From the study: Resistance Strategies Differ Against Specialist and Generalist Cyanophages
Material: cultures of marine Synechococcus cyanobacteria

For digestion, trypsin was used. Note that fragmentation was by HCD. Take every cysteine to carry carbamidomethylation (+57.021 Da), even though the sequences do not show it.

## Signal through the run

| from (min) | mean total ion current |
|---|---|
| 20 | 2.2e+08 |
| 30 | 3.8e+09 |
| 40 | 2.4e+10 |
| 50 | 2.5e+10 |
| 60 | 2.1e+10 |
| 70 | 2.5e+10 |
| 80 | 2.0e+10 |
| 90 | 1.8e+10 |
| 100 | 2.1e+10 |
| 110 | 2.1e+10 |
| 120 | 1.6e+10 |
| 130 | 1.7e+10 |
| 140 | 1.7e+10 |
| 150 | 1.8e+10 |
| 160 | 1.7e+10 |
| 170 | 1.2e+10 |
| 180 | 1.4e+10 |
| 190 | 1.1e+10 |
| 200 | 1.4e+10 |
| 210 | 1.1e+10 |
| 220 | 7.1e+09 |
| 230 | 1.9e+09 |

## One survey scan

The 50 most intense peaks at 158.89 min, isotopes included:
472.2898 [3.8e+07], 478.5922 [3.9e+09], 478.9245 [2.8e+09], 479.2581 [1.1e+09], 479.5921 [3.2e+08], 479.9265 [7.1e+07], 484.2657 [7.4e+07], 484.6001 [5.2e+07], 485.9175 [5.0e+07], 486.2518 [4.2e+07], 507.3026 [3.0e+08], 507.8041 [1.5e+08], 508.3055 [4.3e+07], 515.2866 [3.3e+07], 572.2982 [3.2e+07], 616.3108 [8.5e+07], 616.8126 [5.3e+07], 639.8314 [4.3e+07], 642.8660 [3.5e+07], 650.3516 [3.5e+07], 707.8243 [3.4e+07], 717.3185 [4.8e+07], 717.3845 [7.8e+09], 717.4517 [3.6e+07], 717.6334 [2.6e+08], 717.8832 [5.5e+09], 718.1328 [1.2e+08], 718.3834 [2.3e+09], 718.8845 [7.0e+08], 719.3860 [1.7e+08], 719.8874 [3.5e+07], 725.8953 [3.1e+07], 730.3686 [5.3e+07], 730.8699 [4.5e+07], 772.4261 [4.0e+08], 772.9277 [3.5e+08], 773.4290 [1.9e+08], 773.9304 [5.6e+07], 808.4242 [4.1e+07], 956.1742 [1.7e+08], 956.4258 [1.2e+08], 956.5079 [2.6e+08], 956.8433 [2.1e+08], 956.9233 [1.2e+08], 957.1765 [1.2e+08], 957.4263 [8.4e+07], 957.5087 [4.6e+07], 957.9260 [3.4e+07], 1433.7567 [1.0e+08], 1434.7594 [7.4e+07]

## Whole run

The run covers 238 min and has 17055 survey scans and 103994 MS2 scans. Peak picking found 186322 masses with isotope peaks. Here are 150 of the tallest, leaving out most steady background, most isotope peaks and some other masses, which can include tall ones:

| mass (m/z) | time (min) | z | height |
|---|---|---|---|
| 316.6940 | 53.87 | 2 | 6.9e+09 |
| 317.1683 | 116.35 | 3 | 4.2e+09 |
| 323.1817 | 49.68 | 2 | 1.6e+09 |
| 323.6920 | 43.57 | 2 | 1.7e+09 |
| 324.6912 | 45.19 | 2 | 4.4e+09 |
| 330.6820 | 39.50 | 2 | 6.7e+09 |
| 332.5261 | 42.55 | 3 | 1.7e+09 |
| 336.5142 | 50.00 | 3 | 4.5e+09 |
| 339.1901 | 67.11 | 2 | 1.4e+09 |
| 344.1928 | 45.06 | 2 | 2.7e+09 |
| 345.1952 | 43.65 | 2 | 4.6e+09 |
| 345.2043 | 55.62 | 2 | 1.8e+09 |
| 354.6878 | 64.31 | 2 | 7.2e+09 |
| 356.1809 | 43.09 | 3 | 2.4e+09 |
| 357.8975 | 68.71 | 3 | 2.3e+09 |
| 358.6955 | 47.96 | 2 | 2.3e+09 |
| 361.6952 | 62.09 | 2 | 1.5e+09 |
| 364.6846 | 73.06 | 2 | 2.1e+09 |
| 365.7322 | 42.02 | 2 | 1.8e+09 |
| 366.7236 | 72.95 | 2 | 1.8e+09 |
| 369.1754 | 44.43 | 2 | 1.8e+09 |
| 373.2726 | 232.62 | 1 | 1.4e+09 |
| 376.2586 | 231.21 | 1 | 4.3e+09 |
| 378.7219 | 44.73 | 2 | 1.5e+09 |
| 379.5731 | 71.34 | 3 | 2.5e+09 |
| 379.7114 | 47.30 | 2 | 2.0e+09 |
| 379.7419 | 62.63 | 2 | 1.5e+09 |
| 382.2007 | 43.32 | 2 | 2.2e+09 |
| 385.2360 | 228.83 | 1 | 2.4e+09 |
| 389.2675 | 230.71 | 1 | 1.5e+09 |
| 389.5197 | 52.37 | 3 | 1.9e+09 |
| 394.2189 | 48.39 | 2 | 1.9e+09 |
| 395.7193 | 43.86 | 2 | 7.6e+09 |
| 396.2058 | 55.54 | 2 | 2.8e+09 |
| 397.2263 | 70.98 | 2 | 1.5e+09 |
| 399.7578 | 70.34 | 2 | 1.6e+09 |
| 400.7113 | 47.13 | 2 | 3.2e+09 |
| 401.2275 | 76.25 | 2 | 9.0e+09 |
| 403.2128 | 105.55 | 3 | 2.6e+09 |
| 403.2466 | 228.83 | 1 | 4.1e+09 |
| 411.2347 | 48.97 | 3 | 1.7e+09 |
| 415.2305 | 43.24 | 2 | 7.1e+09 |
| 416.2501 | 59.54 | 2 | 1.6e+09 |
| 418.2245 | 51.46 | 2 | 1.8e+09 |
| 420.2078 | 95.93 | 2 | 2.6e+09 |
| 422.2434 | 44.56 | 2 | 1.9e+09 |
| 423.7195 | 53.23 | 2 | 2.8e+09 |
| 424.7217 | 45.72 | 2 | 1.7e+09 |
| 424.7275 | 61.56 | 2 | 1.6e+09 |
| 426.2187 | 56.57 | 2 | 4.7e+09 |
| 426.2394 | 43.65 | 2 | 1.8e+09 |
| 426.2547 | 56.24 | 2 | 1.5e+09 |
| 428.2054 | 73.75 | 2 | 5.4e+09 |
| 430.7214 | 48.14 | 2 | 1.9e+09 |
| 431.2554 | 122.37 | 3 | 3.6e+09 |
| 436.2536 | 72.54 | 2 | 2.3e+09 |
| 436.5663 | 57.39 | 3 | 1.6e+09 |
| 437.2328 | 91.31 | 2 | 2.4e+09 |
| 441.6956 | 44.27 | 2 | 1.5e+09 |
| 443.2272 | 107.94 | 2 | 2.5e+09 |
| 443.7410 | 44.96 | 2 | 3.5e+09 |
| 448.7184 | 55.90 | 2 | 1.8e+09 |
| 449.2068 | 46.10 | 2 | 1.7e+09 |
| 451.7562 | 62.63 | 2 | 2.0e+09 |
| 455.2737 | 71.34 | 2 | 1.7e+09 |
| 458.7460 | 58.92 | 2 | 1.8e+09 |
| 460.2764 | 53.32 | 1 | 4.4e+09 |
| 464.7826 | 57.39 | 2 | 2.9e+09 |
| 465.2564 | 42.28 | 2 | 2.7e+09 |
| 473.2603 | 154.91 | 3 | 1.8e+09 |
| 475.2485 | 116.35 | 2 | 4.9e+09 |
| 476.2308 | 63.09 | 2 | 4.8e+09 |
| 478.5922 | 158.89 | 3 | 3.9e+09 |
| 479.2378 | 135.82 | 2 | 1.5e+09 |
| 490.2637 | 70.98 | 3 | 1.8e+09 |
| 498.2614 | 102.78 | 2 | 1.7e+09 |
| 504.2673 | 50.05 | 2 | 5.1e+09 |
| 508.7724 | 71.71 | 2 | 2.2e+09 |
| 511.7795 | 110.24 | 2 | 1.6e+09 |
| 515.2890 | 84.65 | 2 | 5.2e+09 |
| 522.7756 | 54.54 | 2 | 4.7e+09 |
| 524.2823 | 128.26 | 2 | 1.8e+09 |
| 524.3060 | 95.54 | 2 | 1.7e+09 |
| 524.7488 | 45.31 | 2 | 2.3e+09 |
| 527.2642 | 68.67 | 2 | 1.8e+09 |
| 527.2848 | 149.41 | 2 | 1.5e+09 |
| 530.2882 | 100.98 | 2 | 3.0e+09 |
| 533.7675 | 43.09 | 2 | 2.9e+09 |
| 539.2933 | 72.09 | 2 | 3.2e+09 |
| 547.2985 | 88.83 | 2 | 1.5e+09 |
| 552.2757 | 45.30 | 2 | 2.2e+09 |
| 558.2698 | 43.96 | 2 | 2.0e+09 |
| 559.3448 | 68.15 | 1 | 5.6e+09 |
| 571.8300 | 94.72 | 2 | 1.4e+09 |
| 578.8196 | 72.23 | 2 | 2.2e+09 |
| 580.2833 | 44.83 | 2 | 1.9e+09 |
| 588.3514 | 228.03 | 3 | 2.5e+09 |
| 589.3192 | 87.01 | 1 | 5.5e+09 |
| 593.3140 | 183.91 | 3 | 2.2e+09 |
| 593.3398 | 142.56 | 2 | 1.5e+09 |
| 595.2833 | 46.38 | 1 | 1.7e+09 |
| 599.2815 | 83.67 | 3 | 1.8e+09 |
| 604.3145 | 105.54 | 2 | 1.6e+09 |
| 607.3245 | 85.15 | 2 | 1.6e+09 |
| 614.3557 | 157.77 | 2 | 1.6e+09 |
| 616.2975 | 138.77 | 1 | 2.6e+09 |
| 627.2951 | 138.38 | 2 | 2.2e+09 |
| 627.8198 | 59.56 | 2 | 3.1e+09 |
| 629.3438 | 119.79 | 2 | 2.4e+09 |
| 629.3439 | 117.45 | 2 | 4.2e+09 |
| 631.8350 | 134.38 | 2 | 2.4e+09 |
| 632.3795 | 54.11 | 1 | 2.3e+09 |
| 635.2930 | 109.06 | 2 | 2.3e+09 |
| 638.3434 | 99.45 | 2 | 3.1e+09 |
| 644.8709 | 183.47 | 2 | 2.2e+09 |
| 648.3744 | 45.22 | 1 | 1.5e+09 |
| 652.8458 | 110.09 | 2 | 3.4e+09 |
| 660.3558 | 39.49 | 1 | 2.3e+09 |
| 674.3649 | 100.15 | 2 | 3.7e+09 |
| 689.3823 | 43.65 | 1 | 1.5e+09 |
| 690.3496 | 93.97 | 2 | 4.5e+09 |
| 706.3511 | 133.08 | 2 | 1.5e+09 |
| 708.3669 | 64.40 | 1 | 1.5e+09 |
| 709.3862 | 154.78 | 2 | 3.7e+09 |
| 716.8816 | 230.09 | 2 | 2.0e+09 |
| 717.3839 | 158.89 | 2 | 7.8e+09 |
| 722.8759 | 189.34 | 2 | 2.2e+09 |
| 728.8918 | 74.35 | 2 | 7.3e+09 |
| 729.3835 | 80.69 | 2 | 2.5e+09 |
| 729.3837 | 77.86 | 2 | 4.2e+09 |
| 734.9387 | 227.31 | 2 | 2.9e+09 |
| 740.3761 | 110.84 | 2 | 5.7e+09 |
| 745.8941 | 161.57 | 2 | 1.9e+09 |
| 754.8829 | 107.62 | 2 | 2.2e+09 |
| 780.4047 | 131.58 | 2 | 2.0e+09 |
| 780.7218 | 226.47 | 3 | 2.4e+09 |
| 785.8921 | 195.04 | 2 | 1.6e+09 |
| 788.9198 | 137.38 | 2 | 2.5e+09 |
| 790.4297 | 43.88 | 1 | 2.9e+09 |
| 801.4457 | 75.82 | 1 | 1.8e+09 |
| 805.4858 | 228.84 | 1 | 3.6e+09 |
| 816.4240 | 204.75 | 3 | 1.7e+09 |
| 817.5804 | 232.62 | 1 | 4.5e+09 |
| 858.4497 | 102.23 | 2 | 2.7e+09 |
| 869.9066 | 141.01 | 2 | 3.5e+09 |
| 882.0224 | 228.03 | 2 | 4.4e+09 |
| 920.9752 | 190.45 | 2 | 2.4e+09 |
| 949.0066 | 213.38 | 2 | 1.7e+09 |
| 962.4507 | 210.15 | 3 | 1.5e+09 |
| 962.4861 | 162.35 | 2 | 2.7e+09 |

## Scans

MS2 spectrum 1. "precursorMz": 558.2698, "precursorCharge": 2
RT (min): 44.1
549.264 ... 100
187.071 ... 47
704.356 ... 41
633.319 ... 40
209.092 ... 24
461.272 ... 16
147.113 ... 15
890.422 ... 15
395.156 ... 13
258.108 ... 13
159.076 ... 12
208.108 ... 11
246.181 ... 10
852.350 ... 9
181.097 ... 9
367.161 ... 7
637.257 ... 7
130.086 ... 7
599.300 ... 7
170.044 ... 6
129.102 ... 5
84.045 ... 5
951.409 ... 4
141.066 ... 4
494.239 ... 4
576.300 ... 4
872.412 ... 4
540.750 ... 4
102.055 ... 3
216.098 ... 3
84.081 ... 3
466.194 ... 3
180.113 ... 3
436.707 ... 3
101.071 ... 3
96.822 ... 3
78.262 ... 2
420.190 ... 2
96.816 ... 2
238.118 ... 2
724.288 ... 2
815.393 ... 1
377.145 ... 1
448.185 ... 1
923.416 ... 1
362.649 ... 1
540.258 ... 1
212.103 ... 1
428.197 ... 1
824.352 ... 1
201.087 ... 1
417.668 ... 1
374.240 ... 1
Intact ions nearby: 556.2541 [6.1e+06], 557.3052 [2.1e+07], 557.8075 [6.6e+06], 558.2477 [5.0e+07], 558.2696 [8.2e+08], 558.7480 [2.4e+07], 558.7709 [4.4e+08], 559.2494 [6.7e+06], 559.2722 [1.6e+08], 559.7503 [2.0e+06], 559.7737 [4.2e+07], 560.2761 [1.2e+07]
Sequence: QPGEAGDSQVK (very high, 99%)
Peak identities: {"84.05": "immonium E-H2O", "84.08": "immonium K-NH3", "101.07": "a1", "102.06": "immonium E", "129.10": "y1-H2O", "130.09": "y1-NH3", "147.11": "y1", "159.08": "internal GE-CO", "187.07": "internal GE", "201.09": "internal EA", "208.11": "b2-H2O", "209.09": "b2-NH3", "216.10": "internal SQ", "246.18": "y2", "258.11": "internal GEA", "374.24": "y3", "395.16": "b4-NH3", "436.71": "y9-H2O++", "461.27": "y4", "466.19": "b5-NH3", "494.24": "y10++", "549.26": "prec-H2O++", "576.30": "y5", "633.32": "y6", "637.26": "b7-H2O", "704.36": "y7", "724.29": "b8-H2O", "815.39": "y8-H2O", "852.35": "b9-H2O", "872.41": "y9-H2O", "890.42": "y9", "951.41": "b10-H2O"}

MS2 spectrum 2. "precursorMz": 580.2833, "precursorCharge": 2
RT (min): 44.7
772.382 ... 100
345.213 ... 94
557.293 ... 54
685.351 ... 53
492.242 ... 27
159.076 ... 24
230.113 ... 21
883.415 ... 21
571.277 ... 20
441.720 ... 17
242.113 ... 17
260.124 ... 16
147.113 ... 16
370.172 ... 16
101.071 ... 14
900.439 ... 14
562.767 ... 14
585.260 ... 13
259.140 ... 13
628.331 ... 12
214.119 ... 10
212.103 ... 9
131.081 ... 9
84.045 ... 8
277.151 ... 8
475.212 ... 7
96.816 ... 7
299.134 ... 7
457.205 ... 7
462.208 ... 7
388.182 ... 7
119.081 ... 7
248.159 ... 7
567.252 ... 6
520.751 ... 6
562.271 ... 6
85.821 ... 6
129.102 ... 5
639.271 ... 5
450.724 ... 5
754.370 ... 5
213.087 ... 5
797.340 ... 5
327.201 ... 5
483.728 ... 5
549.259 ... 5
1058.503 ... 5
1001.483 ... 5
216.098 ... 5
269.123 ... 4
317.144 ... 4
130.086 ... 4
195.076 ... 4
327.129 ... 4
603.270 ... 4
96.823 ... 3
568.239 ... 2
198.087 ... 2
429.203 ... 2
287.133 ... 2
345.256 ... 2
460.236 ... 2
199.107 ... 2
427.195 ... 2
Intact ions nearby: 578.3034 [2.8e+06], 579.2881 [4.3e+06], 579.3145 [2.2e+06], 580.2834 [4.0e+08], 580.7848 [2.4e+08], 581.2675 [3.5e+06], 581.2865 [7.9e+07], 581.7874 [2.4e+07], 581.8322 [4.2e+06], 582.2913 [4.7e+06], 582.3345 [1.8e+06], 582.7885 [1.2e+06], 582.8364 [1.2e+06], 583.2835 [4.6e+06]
Sequence: TGTQSGAPDPTK (very high, 99%)
Peak identities: {"84.05": "immonium Q-NH3", "101.07": "immonium Q", "129.10": "y1-H2O", "130.09": "y1-NH3", "131.08": "a2", "147.11": "y1", "159.08": "b2", "198.09": "internal QS-H2O", "199.11": "internal PT", "212.10": "internal TQ-H2O", "213.09": "internal PD", "216.10": "internal QS", "230.11": "internal TQ", "242.11": "b3-H2O", "248.16": "y2", "260.12": "b3", "269.12": "internal GTQ-H2O", "287.13": "internal GTQ", "299.13": "internal TQS-H2O", "317.14": "internal TQS", "327.20": "y3-H2O", "345.21": "y3", "370.17": "b4-H2O", "388.18": "b4", "441.72": "y9-H2O++", "450.72": "y9++", "457.21": "b5-H2O", "460.24": "y4", "475.21": "b5", "492.24": "y10-H2O++", "520.75": "y11-H2O++", "557.29": "y5", "571.28": "prec-H2O++", "585.26": "b7-H2O", "603.27": "b7", "628.33": "y6", "685.35": "y7", "754.37": "y8-H2O", "772.38": "y8", "797.34": "b9-H2O", "883.42": "y9-NH3", "900.44": "y9", "1001.48": "y10", "1058.50": "y11"}

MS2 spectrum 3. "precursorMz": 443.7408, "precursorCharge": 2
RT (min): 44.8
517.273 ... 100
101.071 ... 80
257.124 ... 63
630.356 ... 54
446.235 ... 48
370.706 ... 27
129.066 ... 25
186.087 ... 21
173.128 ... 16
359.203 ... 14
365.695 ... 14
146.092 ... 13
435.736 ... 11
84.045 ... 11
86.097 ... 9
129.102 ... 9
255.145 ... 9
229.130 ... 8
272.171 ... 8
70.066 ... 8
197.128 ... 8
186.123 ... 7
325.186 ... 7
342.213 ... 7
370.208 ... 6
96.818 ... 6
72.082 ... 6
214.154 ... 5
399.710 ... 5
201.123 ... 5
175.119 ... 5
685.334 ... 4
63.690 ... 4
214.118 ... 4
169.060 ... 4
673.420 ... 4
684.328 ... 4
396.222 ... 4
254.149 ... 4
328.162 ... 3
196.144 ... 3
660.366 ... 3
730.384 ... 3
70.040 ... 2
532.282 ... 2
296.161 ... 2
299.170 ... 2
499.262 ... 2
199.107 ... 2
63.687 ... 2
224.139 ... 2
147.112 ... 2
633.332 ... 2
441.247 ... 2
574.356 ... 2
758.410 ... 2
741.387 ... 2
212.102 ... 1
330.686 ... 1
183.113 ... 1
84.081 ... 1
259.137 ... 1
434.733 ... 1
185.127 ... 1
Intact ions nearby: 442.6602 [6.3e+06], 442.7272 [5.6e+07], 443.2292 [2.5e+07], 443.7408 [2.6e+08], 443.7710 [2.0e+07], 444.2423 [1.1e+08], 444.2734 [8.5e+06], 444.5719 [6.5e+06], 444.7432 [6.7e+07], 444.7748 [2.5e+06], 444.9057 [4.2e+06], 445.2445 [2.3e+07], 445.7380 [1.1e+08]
Sequence: AGQIASSPR (very high, 99%)
Peak identities: {"70.07": "immonium P", "84.05": "immonium Q-NH3", "86.10": "immonium L/I", "101.07": "a2", "129.07": "b2", "175.12": "y1", "185.13": "internal IA", "186.09": "internal GQ", "229.13": "a3", "255.15": "y2-NH3", "257.12": "b3", "259.14": "y5++", "272.17": "y2", "299.17": "internal GQI", "342.21": "a4", "359.20": "y3", "370.21": "b4", "370.71": "y7-H2O++", "399.71": "y8-NH3++", "434.73": "prec-H2O++", "441.25": "b5", "446.24": "y4", "499.26": "y5-H2O", "517.27": "y5", "630.36": "y6", "741.39": "y7-NH3", "758.41": "y7"}

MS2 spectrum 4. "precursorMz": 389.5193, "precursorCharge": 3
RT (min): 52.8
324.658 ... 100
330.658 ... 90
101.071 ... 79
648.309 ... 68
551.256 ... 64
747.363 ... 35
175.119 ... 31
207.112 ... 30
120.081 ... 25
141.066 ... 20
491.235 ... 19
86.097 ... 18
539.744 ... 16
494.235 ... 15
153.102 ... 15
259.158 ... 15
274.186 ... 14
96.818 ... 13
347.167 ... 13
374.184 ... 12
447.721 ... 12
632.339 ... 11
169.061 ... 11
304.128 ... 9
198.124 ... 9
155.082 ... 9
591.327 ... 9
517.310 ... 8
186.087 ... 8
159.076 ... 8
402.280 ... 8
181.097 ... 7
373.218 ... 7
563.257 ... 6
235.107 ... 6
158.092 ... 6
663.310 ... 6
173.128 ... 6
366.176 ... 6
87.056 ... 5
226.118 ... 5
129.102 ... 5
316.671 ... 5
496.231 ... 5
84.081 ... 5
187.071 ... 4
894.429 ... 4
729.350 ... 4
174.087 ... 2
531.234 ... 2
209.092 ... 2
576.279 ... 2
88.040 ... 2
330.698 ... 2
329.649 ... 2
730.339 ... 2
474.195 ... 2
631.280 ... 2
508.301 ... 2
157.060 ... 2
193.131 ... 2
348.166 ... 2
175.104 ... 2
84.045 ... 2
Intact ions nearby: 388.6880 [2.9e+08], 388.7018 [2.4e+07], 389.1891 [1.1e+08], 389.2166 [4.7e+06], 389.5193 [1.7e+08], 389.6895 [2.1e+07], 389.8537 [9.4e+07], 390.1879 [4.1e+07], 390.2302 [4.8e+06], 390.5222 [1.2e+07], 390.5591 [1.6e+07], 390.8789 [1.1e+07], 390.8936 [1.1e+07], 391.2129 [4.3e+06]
Sequence: ANSFDDDKVR (very high, 99%)
Peak identities: {"84.08": "immonium K-NH3", "87.06": "immonium N", "88.04": "immonium D", "120.08": "immonium F", "158.09": "a2", "169.06": "b2-NH3", "175.12": "y1", "186.09": "b2", "193.13": "y3-NH3++", "259.16": "y4++", "274.19": "y2", "316.67": "y5++", "374.18": "y6++", "402.28": "y3", "447.72": "y7++", "491.24": "y8++", "517.31": "y4", "539.74": "y9-NH3++", "632.34": "y5", "729.35": "y6-H2O", "730.34": "y6-NH3", "747.36": "y6", "894.43": "y7"}

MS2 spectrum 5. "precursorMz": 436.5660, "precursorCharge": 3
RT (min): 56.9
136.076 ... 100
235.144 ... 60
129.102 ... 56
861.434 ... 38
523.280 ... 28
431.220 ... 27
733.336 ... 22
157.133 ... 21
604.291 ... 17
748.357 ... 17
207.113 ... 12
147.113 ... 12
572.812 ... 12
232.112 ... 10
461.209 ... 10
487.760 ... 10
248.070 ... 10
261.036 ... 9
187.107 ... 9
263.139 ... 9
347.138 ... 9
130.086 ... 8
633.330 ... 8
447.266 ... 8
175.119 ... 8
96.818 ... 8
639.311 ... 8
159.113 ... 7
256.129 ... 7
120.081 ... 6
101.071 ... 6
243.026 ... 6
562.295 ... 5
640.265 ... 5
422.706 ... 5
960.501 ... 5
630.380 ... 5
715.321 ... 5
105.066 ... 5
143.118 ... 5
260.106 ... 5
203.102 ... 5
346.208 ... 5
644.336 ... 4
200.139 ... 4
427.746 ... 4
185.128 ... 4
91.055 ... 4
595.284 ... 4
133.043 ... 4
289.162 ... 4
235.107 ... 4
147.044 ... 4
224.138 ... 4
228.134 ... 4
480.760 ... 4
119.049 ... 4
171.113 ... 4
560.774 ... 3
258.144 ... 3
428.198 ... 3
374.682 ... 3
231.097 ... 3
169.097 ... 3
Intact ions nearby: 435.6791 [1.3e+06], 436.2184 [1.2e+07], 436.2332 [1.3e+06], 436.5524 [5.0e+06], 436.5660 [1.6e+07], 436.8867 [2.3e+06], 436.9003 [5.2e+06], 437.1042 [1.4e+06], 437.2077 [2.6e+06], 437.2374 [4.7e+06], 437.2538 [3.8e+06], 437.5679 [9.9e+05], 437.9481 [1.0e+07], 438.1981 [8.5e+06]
Sequence: YVAIKEEEAQK (very high, 99%)
Peak identities: {"101.07": "immonium Q", "129.10": "y1-H2O", "130.09": "y1-NH3", "136.08": "immonium Y", "143.12": "internal VA-CO", "147.11": "y1", "157.13": "internal AI-CO", "171.11": "internal VA", "185.13": "internal AI", "235.14": "a2", "258.14": "y2-NH3", "263.14": "b2", "346.21": "y3", "422.71": "y7-NH3++", "431.22": "y7++", "447.27": "b4", "487.76": "y8++", "523.28": "y9++", "572.81": "y10++", "604.29": "y5", "715.32": "y6-H2O", "733.34": "y6", "861.43": "y7"}

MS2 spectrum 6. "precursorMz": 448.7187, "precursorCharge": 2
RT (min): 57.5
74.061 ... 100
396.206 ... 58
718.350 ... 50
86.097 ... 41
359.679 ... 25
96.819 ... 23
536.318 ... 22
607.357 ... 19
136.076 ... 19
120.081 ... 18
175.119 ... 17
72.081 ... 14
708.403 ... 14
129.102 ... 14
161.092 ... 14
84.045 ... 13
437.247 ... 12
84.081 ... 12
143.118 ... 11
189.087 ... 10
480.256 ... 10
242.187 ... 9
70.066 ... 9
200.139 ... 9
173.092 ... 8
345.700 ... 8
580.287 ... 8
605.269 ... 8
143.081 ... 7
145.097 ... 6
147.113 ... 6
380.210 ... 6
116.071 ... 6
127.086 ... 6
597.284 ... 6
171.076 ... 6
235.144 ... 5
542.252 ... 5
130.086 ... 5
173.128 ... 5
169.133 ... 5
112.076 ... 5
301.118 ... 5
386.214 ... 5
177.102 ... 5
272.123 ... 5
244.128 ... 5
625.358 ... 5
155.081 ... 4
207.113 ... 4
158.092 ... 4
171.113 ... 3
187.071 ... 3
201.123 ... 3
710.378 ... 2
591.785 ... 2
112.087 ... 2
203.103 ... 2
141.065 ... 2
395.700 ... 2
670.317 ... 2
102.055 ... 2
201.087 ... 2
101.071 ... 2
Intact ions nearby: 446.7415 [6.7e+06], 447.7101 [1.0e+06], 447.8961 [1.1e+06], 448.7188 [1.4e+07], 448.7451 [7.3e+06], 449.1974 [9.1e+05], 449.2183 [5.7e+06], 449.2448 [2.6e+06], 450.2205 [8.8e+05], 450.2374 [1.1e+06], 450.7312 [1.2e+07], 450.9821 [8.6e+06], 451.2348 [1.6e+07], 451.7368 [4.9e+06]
Sequence: ADIDYATK (high, 85%)
Peak identities: {"74.06": "immonium T", "84.08": "immonium K-NH3", "86.10": "immonium L/I", "129.10": "y1-H2O", "130.09": "y1-NH3", "136.08": "immonium Y", "147.11": "y1", "187.07": "b2", "597.28": "y5", "710.38": "y6"}
Likely interfering peptide: TSTAVYVR, 2+, precursor 448.75. Ions: y1 175.12, b2 189.09, y3 437.25, y4 536.32, y5 607.36, y6 708.40

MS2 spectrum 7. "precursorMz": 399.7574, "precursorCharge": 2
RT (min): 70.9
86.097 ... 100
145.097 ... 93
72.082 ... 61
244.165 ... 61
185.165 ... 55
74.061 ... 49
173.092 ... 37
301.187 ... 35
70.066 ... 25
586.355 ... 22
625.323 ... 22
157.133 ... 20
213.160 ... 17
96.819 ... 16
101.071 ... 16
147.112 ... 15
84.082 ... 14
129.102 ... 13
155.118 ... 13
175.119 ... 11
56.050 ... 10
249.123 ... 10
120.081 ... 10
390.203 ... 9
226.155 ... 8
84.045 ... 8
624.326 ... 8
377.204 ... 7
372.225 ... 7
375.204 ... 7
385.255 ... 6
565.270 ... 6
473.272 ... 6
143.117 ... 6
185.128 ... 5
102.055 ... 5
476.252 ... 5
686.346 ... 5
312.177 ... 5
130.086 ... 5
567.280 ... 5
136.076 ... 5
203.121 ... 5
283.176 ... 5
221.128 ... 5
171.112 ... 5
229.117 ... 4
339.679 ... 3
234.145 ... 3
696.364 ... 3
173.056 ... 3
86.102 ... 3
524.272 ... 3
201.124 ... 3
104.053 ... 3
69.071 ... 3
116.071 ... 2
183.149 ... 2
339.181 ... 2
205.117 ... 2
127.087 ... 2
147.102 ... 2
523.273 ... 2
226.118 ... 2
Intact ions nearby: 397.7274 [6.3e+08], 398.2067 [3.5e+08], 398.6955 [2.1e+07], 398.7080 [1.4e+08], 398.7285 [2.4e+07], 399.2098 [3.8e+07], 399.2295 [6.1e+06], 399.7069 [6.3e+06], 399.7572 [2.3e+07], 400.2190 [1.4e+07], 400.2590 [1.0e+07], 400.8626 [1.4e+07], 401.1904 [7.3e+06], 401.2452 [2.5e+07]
Sequence: VILTAPGK (high, 95%)
Peak identities: {"70.07": "immonium P", "72.08": "immonium V", "74.06": "immonium T", "84.08": "immonium K-NH3", "86.10": "immonium L/I", "129.10": "y1-H2O", "130.09": "y1-NH3", "147.11": "y1", "185.17": "a2", "213.16": "b2", "226.12": "internal APG", "283.18": "y3-H2O", "301.19": "y3", "372.23": "y4", "473.27": "y5", "586.36": "y6"}

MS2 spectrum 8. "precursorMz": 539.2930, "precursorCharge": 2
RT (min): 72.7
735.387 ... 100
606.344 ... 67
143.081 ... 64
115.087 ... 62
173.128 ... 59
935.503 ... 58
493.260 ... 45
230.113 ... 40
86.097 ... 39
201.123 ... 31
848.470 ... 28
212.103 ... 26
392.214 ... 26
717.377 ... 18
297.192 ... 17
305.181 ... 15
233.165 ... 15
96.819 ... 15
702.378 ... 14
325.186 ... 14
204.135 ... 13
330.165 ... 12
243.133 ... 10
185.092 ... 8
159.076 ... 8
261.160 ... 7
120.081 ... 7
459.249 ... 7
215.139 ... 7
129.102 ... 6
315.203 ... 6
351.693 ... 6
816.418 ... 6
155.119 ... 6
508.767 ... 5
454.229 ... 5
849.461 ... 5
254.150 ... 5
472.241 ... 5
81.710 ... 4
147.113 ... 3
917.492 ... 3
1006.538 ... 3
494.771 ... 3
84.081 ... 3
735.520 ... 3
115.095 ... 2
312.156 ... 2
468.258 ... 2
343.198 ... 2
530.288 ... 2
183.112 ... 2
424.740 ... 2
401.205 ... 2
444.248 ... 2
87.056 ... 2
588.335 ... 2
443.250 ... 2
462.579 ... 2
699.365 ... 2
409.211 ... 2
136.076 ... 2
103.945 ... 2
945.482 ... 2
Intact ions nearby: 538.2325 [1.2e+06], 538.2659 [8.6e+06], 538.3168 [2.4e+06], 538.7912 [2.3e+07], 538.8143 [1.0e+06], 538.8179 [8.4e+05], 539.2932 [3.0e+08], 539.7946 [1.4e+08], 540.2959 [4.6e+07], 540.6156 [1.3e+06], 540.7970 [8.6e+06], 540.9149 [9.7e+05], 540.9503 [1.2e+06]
Sequence: AASLEITSTGK (very high, 99%)
Peak identities: {"84.08": "immonium K-NH3", "86.10": "immonium L/I", "115.09": "a2", "129.10": "y1-H2O", "143.08": "b2", "147.11": "y1", "159.08": "internal AS", "173.13": "internal SL-CO", "183.11": "internal SL-H2O", "201.12": "internal SL", "204.14": "y2", "212.10": "b3-H2O", "215.14": "internal IT", "230.11": "b3", "243.13": "internal LE", "305.18": "y3", "312.16": "internal SLE-H2O", "315.20": "a4", "325.19": "b4-H2O", "330.17": "internal SLE", "343.20": "b4", "392.21": "y4", "401.21": "internal ASLE", "424.74": "y8++", "443.25": "internal SLEI", "444.25": "a5", "454.23": "b5-H2O", "459.25": "y9-H2O++", "468.26": "y9++", "472.24": "b5", "493.26": "y5", "494.77": "y10-H2O++", "530.29": "prec-H2O++", "588.34": "y6-H2O", "606.34": "y6", "717.38": "y7-H2O", "735.39": "y7", "848.47": "y8", "917.49": "y9-H2O", "935.50": "y9", "1006.54": "y10"}

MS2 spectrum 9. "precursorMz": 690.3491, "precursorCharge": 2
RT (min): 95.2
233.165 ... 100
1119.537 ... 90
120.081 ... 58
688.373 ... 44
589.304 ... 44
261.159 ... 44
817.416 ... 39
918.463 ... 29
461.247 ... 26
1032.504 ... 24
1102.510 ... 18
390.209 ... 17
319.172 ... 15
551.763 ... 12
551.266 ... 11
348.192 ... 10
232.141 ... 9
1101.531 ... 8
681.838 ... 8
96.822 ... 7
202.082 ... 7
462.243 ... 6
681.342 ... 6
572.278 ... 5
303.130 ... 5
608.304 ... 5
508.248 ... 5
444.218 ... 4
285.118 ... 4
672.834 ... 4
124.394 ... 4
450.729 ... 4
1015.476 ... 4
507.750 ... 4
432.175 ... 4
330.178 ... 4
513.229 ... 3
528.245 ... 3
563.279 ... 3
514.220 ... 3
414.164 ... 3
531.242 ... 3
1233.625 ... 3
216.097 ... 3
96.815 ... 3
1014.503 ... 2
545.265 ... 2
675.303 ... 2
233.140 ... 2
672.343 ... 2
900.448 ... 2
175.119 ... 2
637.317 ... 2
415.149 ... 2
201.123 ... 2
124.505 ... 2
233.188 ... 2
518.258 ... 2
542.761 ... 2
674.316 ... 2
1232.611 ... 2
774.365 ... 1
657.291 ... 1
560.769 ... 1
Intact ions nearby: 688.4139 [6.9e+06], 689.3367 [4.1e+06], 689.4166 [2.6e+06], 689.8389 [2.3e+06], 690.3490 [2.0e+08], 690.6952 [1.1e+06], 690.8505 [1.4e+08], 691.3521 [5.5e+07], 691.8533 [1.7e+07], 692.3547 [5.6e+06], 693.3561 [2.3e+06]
Sequence: FLSNTEVQAASGR (very high, 99%)
Peak identities: {"120.08": "immonium F", "175.12": "y1", "201.12": "internal LS", "202.08": "internal SN", "216.10": "internal NT", "232.14": "y2", "233.17": "a2", "261.16": "b2", "285.12": "internal SNT-H2O", "303.13": "internal SNT", "319.17": "y3", "330.18": "b3-H2O", "348.19": "b3", "390.21": "y4", "432.18": "internal SNTE", "450.73": "y9-H2O++", "461.25": "y5", "507.75": "y10-H2O++", "508.25": "y10-NH3++", "551.27": "y11-H2O++", "551.76": "y11-NH3++", "563.28": "b5", "572.28": "y6-NH3", "589.30": "y6", "608.30": "y12-NH3++", "674.32": "b6-H2O", "675.30": "b6-NH3", "681.34": "prec-H2O++", "681.84": "prec-NH3++", "688.37": "y7", "774.37": "b7-NH3", "817.42": "y8", "900.45": "y9-H2O", "918.46": "y9", "1014.50": "y10-H2O", "1015.48": "y10-NH3", "1032.50": "y10", "1101.53": "y11-H2O", "1102.51": "y11-NH3", "1119.54": "y11", "1232.61": "y12"}

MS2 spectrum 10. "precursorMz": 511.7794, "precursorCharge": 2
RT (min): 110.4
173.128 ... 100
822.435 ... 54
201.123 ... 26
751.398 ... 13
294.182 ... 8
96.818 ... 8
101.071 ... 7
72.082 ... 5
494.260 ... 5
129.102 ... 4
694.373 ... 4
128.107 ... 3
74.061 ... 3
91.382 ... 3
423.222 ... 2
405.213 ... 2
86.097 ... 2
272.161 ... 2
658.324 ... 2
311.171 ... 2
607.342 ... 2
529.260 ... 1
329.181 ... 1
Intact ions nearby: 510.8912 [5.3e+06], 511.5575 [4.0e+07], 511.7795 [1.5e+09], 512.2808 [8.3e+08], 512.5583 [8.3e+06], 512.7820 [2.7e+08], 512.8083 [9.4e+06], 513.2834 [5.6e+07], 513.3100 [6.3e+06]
Sequence: TVAGSIAEFK (very high, 99%)
Peak identities: {"72.08": "immonium V", "74.06": "a1", "86.10": "immonium L/I", "129.10": "y1-H2O", "173.13": "a2", "201.12": "b2", "272.16": "b3", "294.18": "y2", "311.17": "b4-H2O", "329.18": "b4", "405.21": "y3-H2O", "423.22": "y3", "494.26": "y4", "607.34": "y5", "694.37": "y6", "751.40": "y7", "822.44": "y8"}

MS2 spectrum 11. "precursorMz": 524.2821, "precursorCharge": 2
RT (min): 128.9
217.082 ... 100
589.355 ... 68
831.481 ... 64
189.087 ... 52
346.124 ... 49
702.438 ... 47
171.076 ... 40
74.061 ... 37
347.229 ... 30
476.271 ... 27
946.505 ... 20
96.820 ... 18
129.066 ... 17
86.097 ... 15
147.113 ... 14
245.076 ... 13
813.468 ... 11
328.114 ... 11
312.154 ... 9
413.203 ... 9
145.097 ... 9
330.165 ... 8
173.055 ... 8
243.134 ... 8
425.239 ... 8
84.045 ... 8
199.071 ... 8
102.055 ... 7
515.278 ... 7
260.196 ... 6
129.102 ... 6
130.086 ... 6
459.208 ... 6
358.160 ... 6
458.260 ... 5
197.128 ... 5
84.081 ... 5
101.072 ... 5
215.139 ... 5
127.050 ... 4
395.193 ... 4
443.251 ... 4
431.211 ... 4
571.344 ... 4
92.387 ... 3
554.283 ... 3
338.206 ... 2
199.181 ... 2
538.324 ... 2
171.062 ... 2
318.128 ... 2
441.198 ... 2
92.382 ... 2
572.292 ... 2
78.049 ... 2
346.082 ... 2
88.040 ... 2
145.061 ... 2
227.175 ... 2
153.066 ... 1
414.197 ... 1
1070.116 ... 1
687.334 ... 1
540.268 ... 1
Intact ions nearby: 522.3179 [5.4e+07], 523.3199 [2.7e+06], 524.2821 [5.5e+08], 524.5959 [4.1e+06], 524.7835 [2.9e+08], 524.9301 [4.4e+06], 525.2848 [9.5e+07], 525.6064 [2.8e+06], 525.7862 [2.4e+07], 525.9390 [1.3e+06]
Sequence: TDEILESLK (very high, 99%)
Peak identities: {"74.06": "a1", "84.05": "immonium E-H2O", "84.08": "immonium K-NH3", "86.10": "immonium L/I", "88.04": "immonium D", "102.06": "immonium E", "129.10": "y1-H2O", "130.09": "y1-NH3", "147.11": "y1", "189.09": "a2", "199.07": "b2-H2O", "199.18": "internal IL-CO", "215.14": "internal EI-CO", "217.08": "b2", "227.18": "internal IL", "243.13": "internal EI", "245.08": "internal DE", "260.20": "y2", "312.15": "internal LES-H2O", "318.13": "a3", "328.11": "b3-H2O", "330.17": "internal LES", "346.12": "b3", "347.23": "y3", "358.16": "internal DEI", "431.21": "a4", "441.20": "b4-H2O", "443.25": "internal ILES", "458.26": "y4-H2O", "459.21": "b4", "476.27": "y4", "515.28": "prec-H2O++", "554.28": "b5-H2O", "571.34": "y5-H2O", "572.29": "b5", "589.36": "y5", "702.44": "y6", "813.47": "y7-H2O", "831.48": "y7", "946.51": "y8"}

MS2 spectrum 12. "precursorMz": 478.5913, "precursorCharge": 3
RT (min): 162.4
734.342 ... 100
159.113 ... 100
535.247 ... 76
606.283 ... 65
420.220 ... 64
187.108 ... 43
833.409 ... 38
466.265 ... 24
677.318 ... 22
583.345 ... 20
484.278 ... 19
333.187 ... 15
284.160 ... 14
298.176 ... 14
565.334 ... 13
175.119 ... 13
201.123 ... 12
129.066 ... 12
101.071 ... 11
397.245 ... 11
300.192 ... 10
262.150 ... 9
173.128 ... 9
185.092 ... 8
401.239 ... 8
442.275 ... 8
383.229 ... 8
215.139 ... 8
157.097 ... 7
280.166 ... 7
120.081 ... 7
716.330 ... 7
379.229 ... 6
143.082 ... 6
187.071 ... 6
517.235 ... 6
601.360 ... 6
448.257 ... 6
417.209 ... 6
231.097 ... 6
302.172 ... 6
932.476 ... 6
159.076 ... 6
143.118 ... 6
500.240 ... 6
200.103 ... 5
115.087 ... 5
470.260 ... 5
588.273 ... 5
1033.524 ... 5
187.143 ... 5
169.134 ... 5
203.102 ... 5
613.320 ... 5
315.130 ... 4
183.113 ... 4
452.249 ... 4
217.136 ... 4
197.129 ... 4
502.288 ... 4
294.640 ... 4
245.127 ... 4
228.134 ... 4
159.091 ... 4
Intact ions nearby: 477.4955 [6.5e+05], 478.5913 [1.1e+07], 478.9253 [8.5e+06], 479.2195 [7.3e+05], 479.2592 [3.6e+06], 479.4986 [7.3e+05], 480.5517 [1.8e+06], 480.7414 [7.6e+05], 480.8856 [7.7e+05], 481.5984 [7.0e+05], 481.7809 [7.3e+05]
Sequence: SVITTVVGAADSASR (very high, 99%)
Peak identities: {"101.07": "internal GA-CO", "115.09": "internal AA-CO", "129.07": "internal GA", "143.08": "internal AA", "157.10": "internal VG", "159.08": "internal SA", "159.11": "a2", "173.13": "internal TV-CO", "175.12": "y1", "183.11": "internal TV-H2O", "185.09": "internal TT-H2O", "187.07": "internal AD", "187.11": "b2", "187.14": "internal IT-CO", "197.13": "internal IT-H2O", "200.10": "internal GAA", "201.12": "internal TV", "203.10": "internal TT", "215.14": "internal IT", "228.13": "internal VGA", "245.13": "y2-NH3", "262.15": "y2", "284.16": "internal TTV-H2O", "294.64": "y6-H2O++", "300.19": "b3", "302.17": "internal TTV", "315.13": "internal GAAD", "333.19": "y3", "383.23": "b4-H2O", "401.24": "b4", "417.21": "y9++", "420.22": "y4", "484.28": "b5-H2O", "502.29": "b5", "517.24": "y5-H2O", "535.25": "y5", "583.35": "b6-H2O", "588.27": "y6-H2O", "601.36": "b6", "606.28": "y6", "677.32": "y7", "716.33": "y8-H2O", "734.34": "y8", "833.41": "y9", "932.48": "y10", "1033.52": "y11"}

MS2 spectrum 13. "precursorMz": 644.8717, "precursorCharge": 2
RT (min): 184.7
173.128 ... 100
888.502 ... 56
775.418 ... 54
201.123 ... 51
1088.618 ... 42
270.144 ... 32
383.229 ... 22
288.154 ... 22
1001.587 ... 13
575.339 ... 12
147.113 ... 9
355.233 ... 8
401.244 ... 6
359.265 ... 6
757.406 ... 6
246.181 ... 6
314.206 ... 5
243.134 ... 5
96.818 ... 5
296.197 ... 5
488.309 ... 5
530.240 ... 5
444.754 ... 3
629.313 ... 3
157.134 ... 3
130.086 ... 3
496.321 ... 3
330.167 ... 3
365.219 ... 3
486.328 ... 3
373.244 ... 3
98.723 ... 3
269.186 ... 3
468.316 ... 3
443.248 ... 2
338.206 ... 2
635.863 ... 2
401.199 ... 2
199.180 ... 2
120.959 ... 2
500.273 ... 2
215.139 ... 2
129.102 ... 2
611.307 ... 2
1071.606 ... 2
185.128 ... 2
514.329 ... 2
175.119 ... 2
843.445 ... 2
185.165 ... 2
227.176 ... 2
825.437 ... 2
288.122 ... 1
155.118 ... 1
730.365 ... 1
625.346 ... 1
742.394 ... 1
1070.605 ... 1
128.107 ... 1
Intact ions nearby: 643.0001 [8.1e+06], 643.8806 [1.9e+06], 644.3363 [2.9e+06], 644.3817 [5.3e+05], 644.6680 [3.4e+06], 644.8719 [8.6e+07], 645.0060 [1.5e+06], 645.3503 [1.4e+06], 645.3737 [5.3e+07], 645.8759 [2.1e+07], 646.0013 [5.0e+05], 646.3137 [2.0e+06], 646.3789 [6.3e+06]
Sequence: SLSLLEASELVK (very high, 99%)
Peak identities: {"129.10": "y1-H2O", "130.09": "y1-NH3", "147.11": "y1", "173.13": "a2", "199.18": "internal LL-CO", "201.12": "b2", "215.14": "internal LE-CO", "227.18": "internal LL", "243.13": "internal LE", "246.18": "y2", "270.14": "b3-H2O", "288.15": "b3", "296.20": "internal LSL-H2O", "314.21": "internal LSL", "330.17": "internal SEL", "359.27": "y3", "383.23": "b4-H2O", "401.20": "internal LEAS", "443.25": "internal SLLE", "444.75": "y8++", "488.31": "y4", "575.34": "y5", "635.86": "prec-H2O++", "757.41": "y7-H2O", "775.42": "y7", "888.50": "y8", "1001.59": "y9", "1070.61": "y10-H2O", "1088.62": "y10"}

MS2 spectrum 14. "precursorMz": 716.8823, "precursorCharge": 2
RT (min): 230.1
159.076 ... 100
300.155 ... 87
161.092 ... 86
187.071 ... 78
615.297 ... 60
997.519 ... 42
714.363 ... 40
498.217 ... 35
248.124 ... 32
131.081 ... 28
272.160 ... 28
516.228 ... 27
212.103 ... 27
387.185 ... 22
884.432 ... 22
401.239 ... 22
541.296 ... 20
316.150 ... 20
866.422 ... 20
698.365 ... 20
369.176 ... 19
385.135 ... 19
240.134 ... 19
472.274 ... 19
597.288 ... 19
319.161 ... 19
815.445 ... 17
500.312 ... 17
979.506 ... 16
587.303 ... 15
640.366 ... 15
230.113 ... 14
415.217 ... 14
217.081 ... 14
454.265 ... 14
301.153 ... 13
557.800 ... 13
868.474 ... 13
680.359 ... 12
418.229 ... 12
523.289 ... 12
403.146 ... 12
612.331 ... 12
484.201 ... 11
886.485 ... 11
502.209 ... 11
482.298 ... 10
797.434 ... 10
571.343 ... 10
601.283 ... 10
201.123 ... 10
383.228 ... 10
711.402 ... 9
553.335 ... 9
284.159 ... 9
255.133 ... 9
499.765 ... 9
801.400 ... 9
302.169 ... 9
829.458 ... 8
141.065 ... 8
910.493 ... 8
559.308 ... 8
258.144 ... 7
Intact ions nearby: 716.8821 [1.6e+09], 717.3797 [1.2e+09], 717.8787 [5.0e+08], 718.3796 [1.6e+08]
Sequence: DAISEVVSTLVASAA (very high, 99%)
Peak identities: {"159.08": "a2", "161.09": "y2", "187.07": "b2", "201.12": "internal IS", "217.08": "internal SE", "230.11": "y3-H2O", "240.13": "internal VAS-H2O", "248.12": "y3", "258.14": "internal VAS", "272.16": "a3", "284.16": "internal STL-H2O", "300.16": "b3", "301.15": "y4-H2O", "302.17": "internal STL", "316.15": "internal SEV", "319.16": "y4", "369.18": "b4-H2O", "387.19": "b4", "401.24": "internal VSTL", "415.22": "internal SEVV", "418.23": "y5", "498.22": "b5-H2O", "516.23": "b5", "587.30": "a6", "597.29": "b6-H2O", "615.30": "b6", "714.36": "b7", "801.40": "b8", "884.43": "b9-H2O", "997.52": "b10-H2O"}

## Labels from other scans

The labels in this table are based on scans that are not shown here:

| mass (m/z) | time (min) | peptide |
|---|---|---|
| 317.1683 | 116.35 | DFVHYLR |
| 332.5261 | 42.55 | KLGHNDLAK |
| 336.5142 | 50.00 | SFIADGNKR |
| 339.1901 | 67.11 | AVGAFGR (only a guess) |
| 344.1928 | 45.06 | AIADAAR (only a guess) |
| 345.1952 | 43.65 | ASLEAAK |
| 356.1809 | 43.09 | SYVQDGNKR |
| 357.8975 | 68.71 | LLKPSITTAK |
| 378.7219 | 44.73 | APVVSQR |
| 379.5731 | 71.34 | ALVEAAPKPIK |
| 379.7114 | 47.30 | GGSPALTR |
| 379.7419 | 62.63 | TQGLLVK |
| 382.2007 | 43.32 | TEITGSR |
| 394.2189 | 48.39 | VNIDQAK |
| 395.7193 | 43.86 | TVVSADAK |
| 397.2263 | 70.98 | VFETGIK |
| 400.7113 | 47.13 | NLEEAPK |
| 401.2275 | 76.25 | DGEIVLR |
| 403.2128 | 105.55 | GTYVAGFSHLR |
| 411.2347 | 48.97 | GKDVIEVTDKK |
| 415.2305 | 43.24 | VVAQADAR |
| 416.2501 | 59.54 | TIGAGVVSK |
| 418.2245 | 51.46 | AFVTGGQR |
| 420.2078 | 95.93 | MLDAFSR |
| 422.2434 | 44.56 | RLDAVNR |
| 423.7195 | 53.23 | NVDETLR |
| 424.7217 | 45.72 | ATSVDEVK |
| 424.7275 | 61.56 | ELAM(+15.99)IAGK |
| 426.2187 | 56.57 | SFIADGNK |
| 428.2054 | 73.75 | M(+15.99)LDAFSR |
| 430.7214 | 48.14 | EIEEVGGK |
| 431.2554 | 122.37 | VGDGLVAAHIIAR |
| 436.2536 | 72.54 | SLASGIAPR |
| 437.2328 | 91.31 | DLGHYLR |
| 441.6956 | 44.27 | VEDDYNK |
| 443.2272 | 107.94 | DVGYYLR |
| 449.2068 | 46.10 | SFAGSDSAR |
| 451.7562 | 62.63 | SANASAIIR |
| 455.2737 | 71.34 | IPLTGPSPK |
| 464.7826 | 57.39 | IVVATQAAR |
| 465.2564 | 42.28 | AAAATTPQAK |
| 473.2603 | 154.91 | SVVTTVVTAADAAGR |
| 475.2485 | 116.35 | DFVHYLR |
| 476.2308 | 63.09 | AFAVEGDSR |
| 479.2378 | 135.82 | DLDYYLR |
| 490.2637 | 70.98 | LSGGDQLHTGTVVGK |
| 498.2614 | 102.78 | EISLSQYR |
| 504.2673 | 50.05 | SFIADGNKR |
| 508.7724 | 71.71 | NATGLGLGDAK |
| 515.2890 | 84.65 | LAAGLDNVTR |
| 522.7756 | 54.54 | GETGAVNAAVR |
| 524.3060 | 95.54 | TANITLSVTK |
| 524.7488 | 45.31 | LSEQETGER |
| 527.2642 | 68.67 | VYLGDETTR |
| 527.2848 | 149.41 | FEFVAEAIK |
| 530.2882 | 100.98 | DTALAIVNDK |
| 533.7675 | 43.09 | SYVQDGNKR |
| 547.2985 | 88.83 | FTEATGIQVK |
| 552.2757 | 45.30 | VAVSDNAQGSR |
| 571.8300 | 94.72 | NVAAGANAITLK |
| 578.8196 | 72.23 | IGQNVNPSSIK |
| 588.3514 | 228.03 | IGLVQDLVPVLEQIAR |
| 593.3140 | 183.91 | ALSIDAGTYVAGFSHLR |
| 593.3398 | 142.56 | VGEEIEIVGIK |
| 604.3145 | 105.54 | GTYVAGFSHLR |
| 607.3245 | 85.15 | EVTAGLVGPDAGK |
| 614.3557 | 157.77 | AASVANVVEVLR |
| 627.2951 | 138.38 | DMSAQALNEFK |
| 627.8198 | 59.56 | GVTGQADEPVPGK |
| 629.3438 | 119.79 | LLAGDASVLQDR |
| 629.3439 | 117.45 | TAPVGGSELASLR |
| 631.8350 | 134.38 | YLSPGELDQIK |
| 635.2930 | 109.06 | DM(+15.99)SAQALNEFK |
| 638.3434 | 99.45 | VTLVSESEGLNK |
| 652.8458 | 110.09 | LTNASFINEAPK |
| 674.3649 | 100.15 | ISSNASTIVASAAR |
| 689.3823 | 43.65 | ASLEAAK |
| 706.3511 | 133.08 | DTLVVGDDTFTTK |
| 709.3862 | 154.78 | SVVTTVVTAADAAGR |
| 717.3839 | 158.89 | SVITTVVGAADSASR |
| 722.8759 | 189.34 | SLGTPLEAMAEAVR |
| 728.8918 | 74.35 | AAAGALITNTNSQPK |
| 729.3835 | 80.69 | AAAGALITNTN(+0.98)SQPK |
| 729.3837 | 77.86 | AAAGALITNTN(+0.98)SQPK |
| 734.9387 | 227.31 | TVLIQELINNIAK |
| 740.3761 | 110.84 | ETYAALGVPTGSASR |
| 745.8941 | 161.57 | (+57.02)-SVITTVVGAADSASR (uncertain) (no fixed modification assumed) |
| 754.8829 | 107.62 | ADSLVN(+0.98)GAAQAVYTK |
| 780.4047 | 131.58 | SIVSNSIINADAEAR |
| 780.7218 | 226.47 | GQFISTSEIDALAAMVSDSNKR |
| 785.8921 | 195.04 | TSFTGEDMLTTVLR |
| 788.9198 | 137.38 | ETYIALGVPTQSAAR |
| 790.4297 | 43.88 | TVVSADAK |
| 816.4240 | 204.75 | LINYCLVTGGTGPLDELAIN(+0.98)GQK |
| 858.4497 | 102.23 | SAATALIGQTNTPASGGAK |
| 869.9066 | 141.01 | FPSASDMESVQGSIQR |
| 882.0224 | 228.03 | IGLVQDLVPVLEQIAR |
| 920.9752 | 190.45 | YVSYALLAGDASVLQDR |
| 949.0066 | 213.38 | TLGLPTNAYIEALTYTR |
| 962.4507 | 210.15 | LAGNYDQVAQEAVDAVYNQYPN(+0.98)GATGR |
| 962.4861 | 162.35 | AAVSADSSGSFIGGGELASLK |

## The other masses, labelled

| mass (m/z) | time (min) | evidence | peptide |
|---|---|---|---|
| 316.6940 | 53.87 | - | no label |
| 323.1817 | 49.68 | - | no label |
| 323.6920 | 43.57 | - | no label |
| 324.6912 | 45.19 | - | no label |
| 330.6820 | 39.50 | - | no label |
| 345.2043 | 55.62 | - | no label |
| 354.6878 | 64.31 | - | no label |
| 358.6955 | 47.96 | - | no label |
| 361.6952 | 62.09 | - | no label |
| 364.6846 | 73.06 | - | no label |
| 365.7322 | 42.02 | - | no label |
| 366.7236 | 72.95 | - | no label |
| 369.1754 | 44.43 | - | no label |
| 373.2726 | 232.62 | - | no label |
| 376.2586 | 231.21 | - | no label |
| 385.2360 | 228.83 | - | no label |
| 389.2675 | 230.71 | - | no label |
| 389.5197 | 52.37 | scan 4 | ANSFDDDKVR |
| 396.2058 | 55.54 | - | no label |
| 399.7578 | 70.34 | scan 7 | VILTAPGK |
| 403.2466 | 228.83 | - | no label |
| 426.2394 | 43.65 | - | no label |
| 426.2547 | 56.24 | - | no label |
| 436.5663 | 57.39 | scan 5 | YVAIKEEEAQK |
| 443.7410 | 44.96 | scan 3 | AGQIASSPR |
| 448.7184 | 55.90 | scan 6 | ADIDYATK |
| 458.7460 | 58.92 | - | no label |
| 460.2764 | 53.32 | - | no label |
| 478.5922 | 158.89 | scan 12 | SVITTVVGAADSASR |
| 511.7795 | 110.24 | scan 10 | TVAGSIAEFK |
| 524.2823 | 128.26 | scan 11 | TDEILESLK |
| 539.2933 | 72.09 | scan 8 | AASLEITSTGK |
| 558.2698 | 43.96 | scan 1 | QPGEAGDSQVK |
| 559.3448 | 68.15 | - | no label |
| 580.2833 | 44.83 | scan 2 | TGTQSGAPDPTK |
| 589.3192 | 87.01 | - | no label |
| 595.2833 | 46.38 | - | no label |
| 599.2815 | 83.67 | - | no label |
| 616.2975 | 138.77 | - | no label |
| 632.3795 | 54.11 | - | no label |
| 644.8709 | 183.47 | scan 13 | SLSLLEASELVK |
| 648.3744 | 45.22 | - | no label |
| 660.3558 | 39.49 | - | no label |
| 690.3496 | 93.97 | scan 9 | FLSNTEVQAASGR |
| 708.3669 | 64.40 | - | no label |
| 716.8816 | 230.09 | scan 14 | DAISEVVSTLVASAA |
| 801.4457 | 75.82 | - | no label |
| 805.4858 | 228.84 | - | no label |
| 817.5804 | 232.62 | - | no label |